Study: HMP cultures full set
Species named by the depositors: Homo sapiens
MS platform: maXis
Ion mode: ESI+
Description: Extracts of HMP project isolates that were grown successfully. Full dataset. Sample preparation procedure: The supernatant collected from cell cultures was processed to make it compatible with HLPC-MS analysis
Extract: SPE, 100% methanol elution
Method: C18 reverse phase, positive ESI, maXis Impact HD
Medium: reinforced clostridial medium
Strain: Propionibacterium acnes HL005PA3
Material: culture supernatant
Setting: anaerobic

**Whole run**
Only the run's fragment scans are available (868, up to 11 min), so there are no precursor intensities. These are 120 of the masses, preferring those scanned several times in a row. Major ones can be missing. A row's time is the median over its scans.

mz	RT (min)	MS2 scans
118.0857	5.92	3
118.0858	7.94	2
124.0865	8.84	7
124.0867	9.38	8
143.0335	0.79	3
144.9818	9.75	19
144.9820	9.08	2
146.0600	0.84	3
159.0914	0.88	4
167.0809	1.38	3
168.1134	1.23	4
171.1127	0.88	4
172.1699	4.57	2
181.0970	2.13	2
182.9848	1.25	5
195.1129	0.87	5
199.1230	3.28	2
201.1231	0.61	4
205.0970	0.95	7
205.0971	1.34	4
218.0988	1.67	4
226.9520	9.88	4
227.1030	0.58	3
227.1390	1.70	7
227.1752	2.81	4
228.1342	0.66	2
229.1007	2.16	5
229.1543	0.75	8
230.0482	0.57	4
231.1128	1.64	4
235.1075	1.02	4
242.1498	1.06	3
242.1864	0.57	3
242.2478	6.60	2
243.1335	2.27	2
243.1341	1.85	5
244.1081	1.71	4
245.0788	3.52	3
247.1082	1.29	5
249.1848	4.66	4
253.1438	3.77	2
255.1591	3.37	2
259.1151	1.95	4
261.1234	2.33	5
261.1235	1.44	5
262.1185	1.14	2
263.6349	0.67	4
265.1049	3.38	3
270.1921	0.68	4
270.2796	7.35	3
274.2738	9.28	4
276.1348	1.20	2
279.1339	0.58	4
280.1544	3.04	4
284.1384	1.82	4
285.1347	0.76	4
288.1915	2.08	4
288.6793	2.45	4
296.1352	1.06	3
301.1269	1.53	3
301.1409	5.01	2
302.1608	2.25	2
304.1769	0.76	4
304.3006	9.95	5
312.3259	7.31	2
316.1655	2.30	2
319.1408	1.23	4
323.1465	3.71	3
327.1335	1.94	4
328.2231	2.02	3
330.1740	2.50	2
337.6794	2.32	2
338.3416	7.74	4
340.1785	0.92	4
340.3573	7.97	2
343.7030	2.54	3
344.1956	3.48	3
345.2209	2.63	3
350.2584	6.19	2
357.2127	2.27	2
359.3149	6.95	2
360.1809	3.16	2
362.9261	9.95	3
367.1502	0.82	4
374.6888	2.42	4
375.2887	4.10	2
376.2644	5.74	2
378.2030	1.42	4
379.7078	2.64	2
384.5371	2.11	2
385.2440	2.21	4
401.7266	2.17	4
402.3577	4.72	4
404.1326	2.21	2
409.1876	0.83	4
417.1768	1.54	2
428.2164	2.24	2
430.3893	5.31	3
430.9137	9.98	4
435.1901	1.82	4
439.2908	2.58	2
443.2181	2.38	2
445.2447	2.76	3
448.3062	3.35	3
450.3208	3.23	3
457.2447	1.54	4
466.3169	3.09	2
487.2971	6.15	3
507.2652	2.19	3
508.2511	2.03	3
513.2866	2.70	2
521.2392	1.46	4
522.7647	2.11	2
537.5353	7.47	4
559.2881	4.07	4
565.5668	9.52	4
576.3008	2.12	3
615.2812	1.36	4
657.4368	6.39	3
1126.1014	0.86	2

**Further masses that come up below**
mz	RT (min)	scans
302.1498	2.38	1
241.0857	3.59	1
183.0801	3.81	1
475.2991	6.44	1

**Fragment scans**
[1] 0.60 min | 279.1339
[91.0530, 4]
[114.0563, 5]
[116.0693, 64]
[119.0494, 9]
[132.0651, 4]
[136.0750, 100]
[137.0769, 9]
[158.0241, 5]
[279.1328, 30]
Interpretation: Tentative: tyrosyl-proline (C14H18N2O4, [M+H]+), NC(Cc1ccc(O)cc1)C(=O)N1CCCC1C(=O)O, or a close isomer.
Peaks: m/z 91.0530 C7H7+; m/z 116.0693 C5H10NO2+; m/z 119.0494 C8H7O+; m/z 132.0651 C5H10NO3+; m/z 136.0750 C8H10NO+; m/z 279.1328 precursor

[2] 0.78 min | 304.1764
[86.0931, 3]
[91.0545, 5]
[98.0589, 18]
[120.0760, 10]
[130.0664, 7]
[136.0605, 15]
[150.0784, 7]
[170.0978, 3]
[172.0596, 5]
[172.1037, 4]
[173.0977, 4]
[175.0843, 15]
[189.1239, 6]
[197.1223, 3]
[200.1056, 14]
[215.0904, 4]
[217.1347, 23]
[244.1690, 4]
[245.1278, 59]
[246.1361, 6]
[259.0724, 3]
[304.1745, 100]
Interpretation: Likely N=C(N)NCCCC1NC(=O)C(Cc2ccccc2)NC1=O or a close isomer (C15H21N5O2, [M+H]+). Confidence 0.71.
Peaks: m/z 91.0545 C7H7+; m/z 98.0589 C5H8NO+; m/z 120.0760 C3H10N3O2+; m/z 136.0605 C5H6N5+; m/z 150.0784 C8H10N2O+•; m/z 175.0843 C8H9N5+•; m/z 200.1056 C13H14NO+; m/z 245.1278 C14H17N2O2+; m/z 304.1745 precursor

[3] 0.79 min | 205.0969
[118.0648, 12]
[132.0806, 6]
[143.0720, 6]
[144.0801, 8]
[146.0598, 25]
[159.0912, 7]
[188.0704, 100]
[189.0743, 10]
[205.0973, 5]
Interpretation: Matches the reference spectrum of Tryptophan. Formula C11H12N2O2, ion [M+H]+, structure NC(Cc1c[nH]c2ccccc12)C(=O)O. Ambiguous: O=C(O)CNCc1c[nH]c2ccccc12 fits too.
Peaks: m/z 118.0648 C8H8N+; m/z 132.0806 C9H10N+; m/z 144.0801 C10H10N+; m/z 146.0598 C9H8NO+; m/z 159.0912 C10H11N2+; m/z 188.0704 C11H10NO2+; m/z 205.0973 precursor

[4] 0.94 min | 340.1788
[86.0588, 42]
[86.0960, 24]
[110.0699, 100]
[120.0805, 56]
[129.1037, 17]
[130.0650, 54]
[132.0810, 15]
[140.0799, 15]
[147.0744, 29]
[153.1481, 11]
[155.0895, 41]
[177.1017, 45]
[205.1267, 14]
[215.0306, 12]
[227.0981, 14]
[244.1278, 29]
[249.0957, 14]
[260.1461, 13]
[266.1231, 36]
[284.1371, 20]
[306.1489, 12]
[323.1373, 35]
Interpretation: [M+H]+ of C18H21N5O2; a weak lead is Alogliptin, Cn1c(=O)cc(N2CCCC(N)C2)n(Cc2ccccc2C#N)c1=O or something close to it. This scan alone may not settle the call. Confidence 0.62.
Structure candidates for C18H21N5O2 [M+H]+, most likely first: Alogliptin, Cn1c(=O)cc(N2CCCC(N)C2)n(Cc2ccccc2C#N)c1=O 0.36; other 0.64
Peaks: m/z 86.0960 C5H12N+; m/z 110.0699 C5H8N3+; m/z 120.0805 C8H10N+; m/z 130.0650 C9H8N+; m/z 132.0810 C9H10N+; m/z 177.1017 C10H13N2O+; m/z 284.1371 C16H18N3O2+; m/z 306.1489 C18H18N4O+•

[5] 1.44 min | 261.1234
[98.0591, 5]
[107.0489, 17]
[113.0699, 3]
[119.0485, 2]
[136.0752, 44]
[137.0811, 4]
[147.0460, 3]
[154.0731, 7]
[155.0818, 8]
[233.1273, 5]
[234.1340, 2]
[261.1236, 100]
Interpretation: Level 3: C14H16N2O3 | [M+H]+ | cyclo(tyrosyl-prolyl) or isomer | O=C1C(Cc2ccc(O)cc2)N=C(O)C2CCCN12.
Peaks: m/z 98.0591 C5H8NO+; m/z 107.0489 C7H7O+; m/z 113.0699 C5H9N2O+; m/z 119.0485 C8H7O+; m/z 136.0752 C8H10NO+; m/z 154.0731 C7H10N2O2+•; m/z 155.0818 C7H11N2O2+; m/z 233.1273 C13H17N2O2+; m/z 261.1236 precursor

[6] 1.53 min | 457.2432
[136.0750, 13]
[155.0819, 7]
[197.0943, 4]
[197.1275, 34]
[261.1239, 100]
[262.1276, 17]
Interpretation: [M+H]+ of C24H32N4O5; a weak lead is Mabetailiamide, CC(C)C1NC(=O)C2CCCN2C(=O)C(Cc2ccc(O)cc2)NC(=O)C2CCCN2C1=O or something close to it. Confidence 0.59.
Peaks: m/z 136.0750 C8H10NO+; m/z 155.0819 C7H11N2O2+; m/z 197.1275 C10H17N2O2+; m/z 261.1239 C14H17N2O3+

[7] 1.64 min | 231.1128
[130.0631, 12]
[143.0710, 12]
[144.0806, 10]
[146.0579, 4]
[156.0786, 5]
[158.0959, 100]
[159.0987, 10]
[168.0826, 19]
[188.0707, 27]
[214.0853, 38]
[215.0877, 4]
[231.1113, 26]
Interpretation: [M+H]+, C13H14N2O2, CC1NC(C(=O)O)Cc2c1[nH]c1ccccc21, Tetrahydroharman-3-carboxylic acid [level 2] Regioisomers cannot be ruled out by MS2.
Peaks: m/z 144.0806 C10H10N+; m/z 158.0959 C11H12N+; m/z 188.0707 C11H10NO2+; m/z 214.0853 C13H12NO2+; m/z 231.1113 precursor

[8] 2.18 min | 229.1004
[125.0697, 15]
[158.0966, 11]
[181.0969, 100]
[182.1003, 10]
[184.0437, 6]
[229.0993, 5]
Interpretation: [M+H]+ of C10H16N2O2S; a weak lead is cyclo(methionylpropyl), CSCCC1NC(=O)C2CCCN2C1=O or something close to it. Confidence 0.64.
Peaks: m/z 125.0697 C6H9N2O+; m/z 181.0969 C9H13N2O2+; m/z 229.0993 precursor

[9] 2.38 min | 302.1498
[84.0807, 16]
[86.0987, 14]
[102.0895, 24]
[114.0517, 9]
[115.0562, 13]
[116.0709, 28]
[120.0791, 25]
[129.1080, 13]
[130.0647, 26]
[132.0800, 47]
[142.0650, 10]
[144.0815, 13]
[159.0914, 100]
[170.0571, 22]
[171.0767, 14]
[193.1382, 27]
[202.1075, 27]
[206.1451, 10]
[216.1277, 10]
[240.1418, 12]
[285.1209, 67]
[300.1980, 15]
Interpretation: trp-pro, NC(Cc1c[nH]c2ccccc12)C(=O)N1CCCC1C(=O)O or a close isomer (C16H19N3O3, [M+H]+). Confidence 0.97. Likely class: Carboxylic acids and derivatives.
Peaks: m/z 84.0807 C5H10N+; m/z 116.0709 C5H10NO2+; m/z 130.0647 C9H8N+; m/z 132.0800 C9H10N+; m/z 142.0650 C10H8N+; m/z 144.0815 C10H10N+; m/z 159.0914 C10H11N2+; m/z 171.0767 C7H11N2O3+; m/z 285.1209 C16H17N2O3+

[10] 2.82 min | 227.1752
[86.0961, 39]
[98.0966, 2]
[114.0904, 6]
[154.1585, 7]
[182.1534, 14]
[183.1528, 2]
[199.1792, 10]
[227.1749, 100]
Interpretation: [M+H]+ of C12H22N2O2; a weak lead is Cyclo(L-leucyl-leucyl), CC(C)CC1NC(=O)C(CC(C)C)NC1=O or something close to it. Confidence 0.51.
Peaks: m/z 86.0961 C5H12N+; m/z 98.0966 C6H12N+; m/z 114.0904 C6H12NO+; m/z 154.1585 C10H20N+; m/z 182.1534 C11H20NO+; m/z 199.1792 C11H23N2O+; m/z 227.1749 precursor

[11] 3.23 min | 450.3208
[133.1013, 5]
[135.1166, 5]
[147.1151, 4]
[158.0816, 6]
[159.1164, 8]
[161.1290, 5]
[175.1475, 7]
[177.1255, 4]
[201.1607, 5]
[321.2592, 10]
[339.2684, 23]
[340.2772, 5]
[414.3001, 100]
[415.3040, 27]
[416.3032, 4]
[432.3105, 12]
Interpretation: Tentative: Glycoursodeoxycholic acid (C26H43NO5, [M+H]+), CC(CCC(=O)NCC(=O)O)C1CCC2C3C(O)CC4CC(O)CCC4(C)C3CCC12C, or a close isomer. The isomer glycodeoxycholic acid (CC(CCC(=O)NCC(=O)O)C1CCC2C3CCC4CC(O)CCC4(C)C3CC(O)C12C) fits about as well.
Peaks: m/z 135.1166 C10H15+; m/z 158.0816 C7H12NO3+; m/z 175.1475 C13H19+; m/z 177.1255 C12H17O+; m/z 321.2592 C24H33+; m/z 339.2684 C24H35O+; m/z 414.3001 C26H40NO3+; m/z 432.3105 C26H42NO4+

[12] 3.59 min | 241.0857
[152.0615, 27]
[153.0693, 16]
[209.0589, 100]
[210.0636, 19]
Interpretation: C15H12O3, [M+H]+: Methyl 2-benzoylbenzoate or an isomer (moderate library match). COC(=O)c1ccccc1C(=O)c1ccccc1.
Peaks: m/z 152.0615 C12H8+•; m/z 153.0693 C12H9+; m/z 209.0589 C14H9O2+

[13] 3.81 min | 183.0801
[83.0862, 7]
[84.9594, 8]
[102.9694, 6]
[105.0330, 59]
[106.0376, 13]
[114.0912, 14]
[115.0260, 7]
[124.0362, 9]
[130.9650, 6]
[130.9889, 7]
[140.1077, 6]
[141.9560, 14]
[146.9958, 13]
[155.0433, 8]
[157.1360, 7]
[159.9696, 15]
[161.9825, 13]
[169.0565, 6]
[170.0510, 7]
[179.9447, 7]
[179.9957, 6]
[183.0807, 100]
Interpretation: [M+H]+ of C13H10O; best candidate, uncertain: Benzophenone, O=C(c1ccccc1)c1ccccc1.

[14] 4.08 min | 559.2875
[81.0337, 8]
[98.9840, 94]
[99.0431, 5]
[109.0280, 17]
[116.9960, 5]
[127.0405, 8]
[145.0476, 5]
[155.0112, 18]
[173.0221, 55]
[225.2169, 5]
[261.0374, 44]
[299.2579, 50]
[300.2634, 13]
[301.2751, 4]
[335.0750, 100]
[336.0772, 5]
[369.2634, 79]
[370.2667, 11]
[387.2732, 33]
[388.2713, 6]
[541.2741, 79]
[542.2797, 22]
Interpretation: Likely the lipid LPI 15:0 (C24H47O12P, [M+H]+). Confidence 0.76.
Peaks: m/z 81.0337 C5H5O+; m/z 98.9840 H4O4P+; m/z 99.0431 C5H7O2+; m/z 109.0280 C6H5O2+; m/z 299.2579 C18H35O3+; m/z 301.2751 C18H37O3+; m/z 335.0750 C9H20O11P+; m/z 369.2634 C21H37O5+; m/z 387.2732 C21H39O6+; m/z 541.2741 C24H46O11P+

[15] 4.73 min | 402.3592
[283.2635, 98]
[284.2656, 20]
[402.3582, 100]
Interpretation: [M]+ of C23H48NO4; a weak lead is 2-hexadecanoyloxyethyl-bis(2-hydroxyethyl)-methylazanium, CCCCCCCCCCCCCCCC(=O)OCC[N+](C)(CCO)CCO or something close to it. This scan alone may not settle the call. Confidence 0.64.
Peaks: m/z 283.2635 C18H35O2+; m/z 402.3582 precursor

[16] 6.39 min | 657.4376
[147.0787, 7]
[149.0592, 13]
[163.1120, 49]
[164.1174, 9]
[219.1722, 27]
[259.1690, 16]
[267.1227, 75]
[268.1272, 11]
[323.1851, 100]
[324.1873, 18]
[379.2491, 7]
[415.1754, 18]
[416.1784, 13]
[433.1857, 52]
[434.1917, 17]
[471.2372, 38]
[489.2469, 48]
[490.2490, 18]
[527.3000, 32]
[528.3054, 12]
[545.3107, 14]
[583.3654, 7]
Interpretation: [M+H]+ of C39H60O8; best candidate, uncertain: CC(C)(C)c1cc(CCC(=O)OCC(CO)(CO)COC(=O)CCc2cc(C(C)(C)C)c(O)c(C(C)(C)C)c2)cc(C(C)(C)C)c1O. Confidence 0.62.
Structure candidates for C39H60O8 [M+H]+, most likely first: CC(C)(C)c1cc(CCC(=O)OCC(CO)(CO)COC(=O)CCc2cc(C(C)(C)C)c(O)c(C(C)(C)C)c2)cc(C(C)(C)C)c1O 0.62; CC(C)(C)c1cc(CCC(=O)OCC(C)(COC(=O)CCc2cc(C(C)(C)C)c(O)c(C(C)(C)C)c2)C(O)O)cc(C(C)(C)C)c1O 0.07; other 0.31
Peaks: m/z 149.0592 C9H9O2+; m/z 163.1120 C11H15O+; m/z 219.1722 C15H23O+; m/z 259.1690 C17H23O2+; m/z 267.1227 C14H19O5+; m/z 323.1851 C18H27O5+; m/z 379.2491 C22H35O5+; m/z 415.1754 C23H27O7+; m/z 433.1857 C23H29O8+; m/z 471.2372 C27H35O7+; m/z 489.2469 C27H37O8+; m/z 527.3000 C31H43O7+; m/z 545.3107 C31H45O8+; m/z 583.3654 C35H51O7+

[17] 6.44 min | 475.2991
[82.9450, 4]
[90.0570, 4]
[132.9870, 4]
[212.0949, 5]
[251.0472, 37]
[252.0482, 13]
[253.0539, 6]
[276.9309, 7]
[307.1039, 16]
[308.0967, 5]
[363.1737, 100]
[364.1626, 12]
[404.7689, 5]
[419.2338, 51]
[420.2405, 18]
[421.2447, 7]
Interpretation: [M+H]+ of C28H43O4P; best candidate, uncertain: bis(2,4-ditert-butylphenyl) hydrogen phosphate, CC(C)(C)c1ccc(OP(=O)(O)Oc2ccc(C(C)(C)C)cc2C(C)(C)C)c(C(C)(C)C)c1. This scan alone may not settle the call. Confidence 0.52.
Structure candidates for C28H43O4P [M+H]+, most likely first: bis(2,4-ditert-butylphenyl) hydrogen phosphate, CC(C)(C)c1ccc(OP(=O)(O)Oc2ccc(C(C)(C)C)cc2C(C)(C)C)c(C(C)(C)C)c1 0.52; bis(3,5-ditert-butylphenyl) hydrogen phosphate, CC(C)(C)c1cc(OP(=O)(O)Oc2cc(C(C)(C)C)cc(C(C)(C)C)c2)cc(C(C)(C)C)c1 0.03; other 0.45
Peaks: m/z 363.1737 C20H28O4P+; m/z 419.2338 C24H36O4P+; m/z 420.2405 C24H37O4P+•

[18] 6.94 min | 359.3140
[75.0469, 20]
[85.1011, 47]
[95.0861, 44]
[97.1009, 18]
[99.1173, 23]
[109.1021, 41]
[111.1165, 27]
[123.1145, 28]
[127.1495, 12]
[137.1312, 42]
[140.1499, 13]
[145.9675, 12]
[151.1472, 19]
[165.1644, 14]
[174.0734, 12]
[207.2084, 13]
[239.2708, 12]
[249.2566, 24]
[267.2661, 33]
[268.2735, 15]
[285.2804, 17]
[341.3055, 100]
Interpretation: Likely the lipid MG 18:0 (C21H42O4, [M+H]+). Confidence 0.80.
Peaks: m/z 85.1011 C6H13+; m/z 95.0861 C7H11+; m/z 97.1009 C7H13+; m/z 99.1173 C7H15+; m/z 109.1021 C8H13+; m/z 111.1165 C8H15+; m/z 137.1312 C10H17+; m/z 151.1472 C11H19+; m/z 165.1644 C12H21+; m/z 239.2708 C17H35+; m/z 249.2566 C18H33+; m/z 267.2661 C18H35O+; m/z 341.3055 C21H41O3+

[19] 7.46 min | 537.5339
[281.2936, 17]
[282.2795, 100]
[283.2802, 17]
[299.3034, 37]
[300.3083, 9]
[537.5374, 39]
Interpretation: [M+H]+ of C34H68N2O2; a weak lead is N-[2-(hexadecanoylamino)ethyl]hexadecanamide, CCCCCCCCCCCCCCCC(=O)NCCNC(=O)CCCCCCCCCCCCCCC or something close to it. Confidence 0.67. Likely class: Fatty Acyls.
Peaks: m/z 281.2936 C18H37N2+; m/z 282.2795 C18H36NO+; m/z 299.3034 C18H39N2O+; m/z 537.5374 precursor

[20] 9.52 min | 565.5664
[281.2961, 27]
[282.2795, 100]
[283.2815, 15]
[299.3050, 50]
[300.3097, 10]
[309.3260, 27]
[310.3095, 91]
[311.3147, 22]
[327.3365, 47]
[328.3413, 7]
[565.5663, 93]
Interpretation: Likely N-[2-(hexadecanoylamino)ethyl]octadecanamide, CCCCCCCCCCCCCCCCCC(=O)NCCNC(=O)CCCCCCCCCCCCCCC or a close isomer (C36H72N2O2, [M+H]+). Confidence 0.73.
Peaks: m/z 281.2961 C18H37N2+; m/z 282.2795 C18H36NO+; m/z 299.3050 C18H39N2O+; m/z 309.3260 C20H41N2+; m/z 310.3095 C20H40NO+; m/z 327.3365 C20H43N2O+; m/z 565.5663 precursor

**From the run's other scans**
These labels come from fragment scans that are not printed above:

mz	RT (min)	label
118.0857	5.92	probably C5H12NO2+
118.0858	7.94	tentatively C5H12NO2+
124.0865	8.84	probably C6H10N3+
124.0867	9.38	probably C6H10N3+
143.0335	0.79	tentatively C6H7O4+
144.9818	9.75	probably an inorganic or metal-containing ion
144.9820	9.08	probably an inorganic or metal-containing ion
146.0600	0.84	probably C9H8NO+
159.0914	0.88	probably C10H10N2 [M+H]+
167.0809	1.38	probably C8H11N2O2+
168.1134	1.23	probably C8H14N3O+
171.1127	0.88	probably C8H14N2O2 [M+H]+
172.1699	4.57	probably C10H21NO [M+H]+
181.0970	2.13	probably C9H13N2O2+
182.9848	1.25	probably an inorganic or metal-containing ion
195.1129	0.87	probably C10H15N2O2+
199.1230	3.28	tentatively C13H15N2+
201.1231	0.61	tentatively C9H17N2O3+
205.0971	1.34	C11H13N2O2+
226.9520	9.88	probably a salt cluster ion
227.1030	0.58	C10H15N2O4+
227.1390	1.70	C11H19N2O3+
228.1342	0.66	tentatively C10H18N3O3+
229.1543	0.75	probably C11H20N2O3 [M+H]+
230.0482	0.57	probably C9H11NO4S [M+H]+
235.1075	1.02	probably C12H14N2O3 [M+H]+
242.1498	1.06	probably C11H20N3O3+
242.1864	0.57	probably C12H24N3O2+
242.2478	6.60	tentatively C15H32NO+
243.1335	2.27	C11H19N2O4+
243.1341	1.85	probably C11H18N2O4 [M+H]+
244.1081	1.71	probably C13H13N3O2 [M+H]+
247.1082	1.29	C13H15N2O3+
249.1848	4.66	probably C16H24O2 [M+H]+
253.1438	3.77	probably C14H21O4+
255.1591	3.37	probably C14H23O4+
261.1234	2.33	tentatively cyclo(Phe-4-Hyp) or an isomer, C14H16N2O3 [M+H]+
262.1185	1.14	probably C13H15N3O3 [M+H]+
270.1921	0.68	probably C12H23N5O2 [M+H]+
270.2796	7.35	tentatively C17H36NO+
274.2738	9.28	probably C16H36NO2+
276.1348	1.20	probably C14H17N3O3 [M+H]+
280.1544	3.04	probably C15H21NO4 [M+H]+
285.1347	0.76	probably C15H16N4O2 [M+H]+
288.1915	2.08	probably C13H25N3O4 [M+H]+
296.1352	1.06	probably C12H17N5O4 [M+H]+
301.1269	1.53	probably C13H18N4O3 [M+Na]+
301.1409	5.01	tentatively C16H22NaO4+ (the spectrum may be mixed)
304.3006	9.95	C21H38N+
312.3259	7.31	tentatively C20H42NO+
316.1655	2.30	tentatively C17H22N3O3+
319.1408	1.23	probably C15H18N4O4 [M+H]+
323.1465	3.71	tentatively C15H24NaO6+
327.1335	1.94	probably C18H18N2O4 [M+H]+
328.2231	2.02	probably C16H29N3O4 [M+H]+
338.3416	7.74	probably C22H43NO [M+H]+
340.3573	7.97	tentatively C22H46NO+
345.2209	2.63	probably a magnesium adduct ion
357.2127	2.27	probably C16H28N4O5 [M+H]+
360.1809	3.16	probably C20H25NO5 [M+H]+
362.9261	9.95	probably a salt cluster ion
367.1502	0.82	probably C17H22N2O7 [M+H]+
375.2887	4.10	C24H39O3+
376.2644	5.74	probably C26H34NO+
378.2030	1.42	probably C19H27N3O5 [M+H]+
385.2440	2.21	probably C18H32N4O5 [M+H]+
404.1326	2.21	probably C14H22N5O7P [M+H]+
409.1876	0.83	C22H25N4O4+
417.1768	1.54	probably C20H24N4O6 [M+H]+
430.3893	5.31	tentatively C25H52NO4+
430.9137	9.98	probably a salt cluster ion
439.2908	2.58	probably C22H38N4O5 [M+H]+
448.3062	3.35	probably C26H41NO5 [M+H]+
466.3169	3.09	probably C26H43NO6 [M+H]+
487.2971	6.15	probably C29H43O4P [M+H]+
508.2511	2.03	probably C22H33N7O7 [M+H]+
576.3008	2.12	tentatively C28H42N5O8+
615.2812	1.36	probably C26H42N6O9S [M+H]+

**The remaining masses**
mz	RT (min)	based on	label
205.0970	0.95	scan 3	putatively Tryptophan or an isomer, C11H12N2O2 [M+H]+
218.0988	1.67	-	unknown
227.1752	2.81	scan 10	tentatively Cyclo(L-leucyl-leucyl) or an isomer, C12H22N2O2 [M+H]+
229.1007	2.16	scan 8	tentatively cyclo(methionylpropyl) or an isomer, C10H16N2O2S [M+H]+
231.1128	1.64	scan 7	putatively Tetrahydroharman-3-carboxylic acid, C13H14N2O2 [M+H]+
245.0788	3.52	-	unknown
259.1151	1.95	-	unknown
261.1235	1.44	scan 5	tentatively cyclo(tyrosyl-prolyl) or an isomer, C14H16N2O3 [M+H]+
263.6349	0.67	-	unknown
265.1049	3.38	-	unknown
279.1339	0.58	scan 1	tentatively tyrosyl-proline or an isomer, C14H18N2O4 [M+H]+
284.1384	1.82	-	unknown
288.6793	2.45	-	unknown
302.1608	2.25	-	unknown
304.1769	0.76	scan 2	likely N=C(N)NCCCC1NC(=O)C(Cc2ccccc2)NC1=O or an isomer, C15H21N5O2 [M+H]+
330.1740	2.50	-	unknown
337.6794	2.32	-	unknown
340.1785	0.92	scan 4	tentatively Alogliptin or an isomer, C18H21N5O2 [M+H]+
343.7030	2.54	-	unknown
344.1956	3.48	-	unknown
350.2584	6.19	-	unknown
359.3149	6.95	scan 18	likely MG 18:0, C21H42O4 [M+H]+
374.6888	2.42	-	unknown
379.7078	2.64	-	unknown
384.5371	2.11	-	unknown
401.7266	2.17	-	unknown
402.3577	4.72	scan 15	tentatively 2-hexadecanoyloxyethyl-bis(2-hydroxyethyl)-methylazanium or an isomer, C23H48NO4 [M]+, usually a lab contaminant
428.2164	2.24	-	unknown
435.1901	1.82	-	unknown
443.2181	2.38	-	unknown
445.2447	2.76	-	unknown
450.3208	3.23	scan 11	tentatively Glycoursodeoxycholic acid or an isomer, C26H43NO5 [M+H]+
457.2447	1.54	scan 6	tentatively Mabetailiamide or an isomer, C24H32N4O5 [M+H]+
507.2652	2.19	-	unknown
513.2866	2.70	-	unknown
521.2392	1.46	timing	probably [2M+H]+ of the molecule that gives 261.1235 (tentatively cyclo(tyrosyl-prolyl) or an isomer)
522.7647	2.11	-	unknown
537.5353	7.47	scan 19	tentatively N-[2-(hexadecanoylamino)ethyl]hexadecanamide or an isomer, C34H68N2O2 [M+H]+, usually a lab contaminant
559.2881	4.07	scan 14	likely LPI 15:0, C24H47O12P [M+H]+
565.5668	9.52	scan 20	likely N-[2-(hexadecanoylamino)ethyl]octadecanamide or an isomer, C36H72N2O2 [M+H]+, usually a lab contaminant
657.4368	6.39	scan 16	tentatively CC(C)(C)c1cc(CCC(=O)OCC(CO)(CO)COC(=O)CCc2cc(C(C)(C)C)c(O)c(C(C)(C)C)c2)cc(C(C)(C)C)c1O, C39H60O8 [M+H]+, usually a lab contaminant
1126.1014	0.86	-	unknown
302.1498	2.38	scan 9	trp-pro or an isomer, C16H19N3O3 [M+H]+
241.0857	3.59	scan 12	tentatively Methyl 2-benzoylbenzoate or an isomer, C15H12O3 [M+H]+, usually a lab contaminant
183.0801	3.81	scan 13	tentatively Benzophenone, C13H10O [M+H]+, usually a lab contaminant
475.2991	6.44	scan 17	tentatively bis(2,4-ditert-butylphenyl) hydrogen phosphate, C28H43O4P [M+H]+, usually a lab contaminant

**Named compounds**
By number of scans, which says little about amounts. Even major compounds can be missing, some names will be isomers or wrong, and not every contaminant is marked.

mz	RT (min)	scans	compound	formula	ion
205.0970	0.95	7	putatively Tryptophan or an isomer	C11H12N2O2	[M+H]+
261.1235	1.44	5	tentatively cyclo(tyrosyl-prolyl) or an isomer	C14H16N2O3	[M+H]+
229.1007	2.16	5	tentatively cyclo(methionylpropyl) or an isomer	C10H16N2O2S	[M+H]+
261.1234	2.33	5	tentatively cyclo(Phe-4-Hyp) or an isomer	C14H16N2O3	[M+H]+
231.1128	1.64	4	putatively Tetrahydroharman-3-carboxylic acid	C13H14N2O2	[M+H]+
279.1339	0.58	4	tentatively tyrosyl-proline or an isomer	C14H18N2O4	[M+H]+
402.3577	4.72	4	tentatively 2-hexadecanoyloxyethyl-bis(2-hydroxyethyl)-methylazanium or an isomer, usually a lab contaminant	C23H48NO4	[M]+
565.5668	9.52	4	likely N-[2-(hexadecanoylamino)ethyl]octadecanamide or an isomer, usually a lab contaminant	C36H72N2O2	[M+H]+
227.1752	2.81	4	tentatively Cyclo(L-leucyl-leucyl) or an isomer	C12H22N2O2	[M+H]+
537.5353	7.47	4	tentatively N-[2-(hexadecanoylamino)ethyl]hexadecanamide or an isomer, usually a lab contaminant	C34H68N2O2	[M+H]+
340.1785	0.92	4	tentatively Alogliptin or an isomer	C18H21N5O2	[M+H]+
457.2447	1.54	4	tentatively Mabetailiamide or an isomer	C24H32N4O5	[M+H]+
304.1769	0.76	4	likely N=C(N)NCCCC1NC(=O)C(Cc2ccccc2)NC1=O or an isomer	C15H21N5O2	[M+H]+
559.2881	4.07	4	likely LPI 15:0	C24H47O12P	[M+H]+
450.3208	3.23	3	tentatively Glycoursodeoxycholic acid or an isomer	C26H43NO5	[M+H]+
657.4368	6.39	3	tentatively CC(C)(C)c1cc(CCC(=O)OCC(CO)(CO)COC(=O)CCc2cc(C(C)(C)C)c(O)c(C(C)(C)C)c2)cc(C(C)(C)C)c1O, usually a lab contaminant	C39H60O8	[M+H]+
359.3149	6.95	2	likely MG 18:0	C21H42O4	[M+H]+
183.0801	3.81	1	tentatively Benzophenone, usually a lab contaminant	C13H10O	[M+H]+
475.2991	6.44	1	tentatively bis(2,4-ditert-butylphenyl) hydrogen phosphate, usually a lab contaminant	C28H43O4P	[M+H]+
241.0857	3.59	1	tentatively Methyl 2-benzoylbenzoate or an isomer, usually a lab contaminant	C15H12O3	[M+H]+
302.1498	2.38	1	trp-pro or an isomer	C16H19N3O3	[M+H]+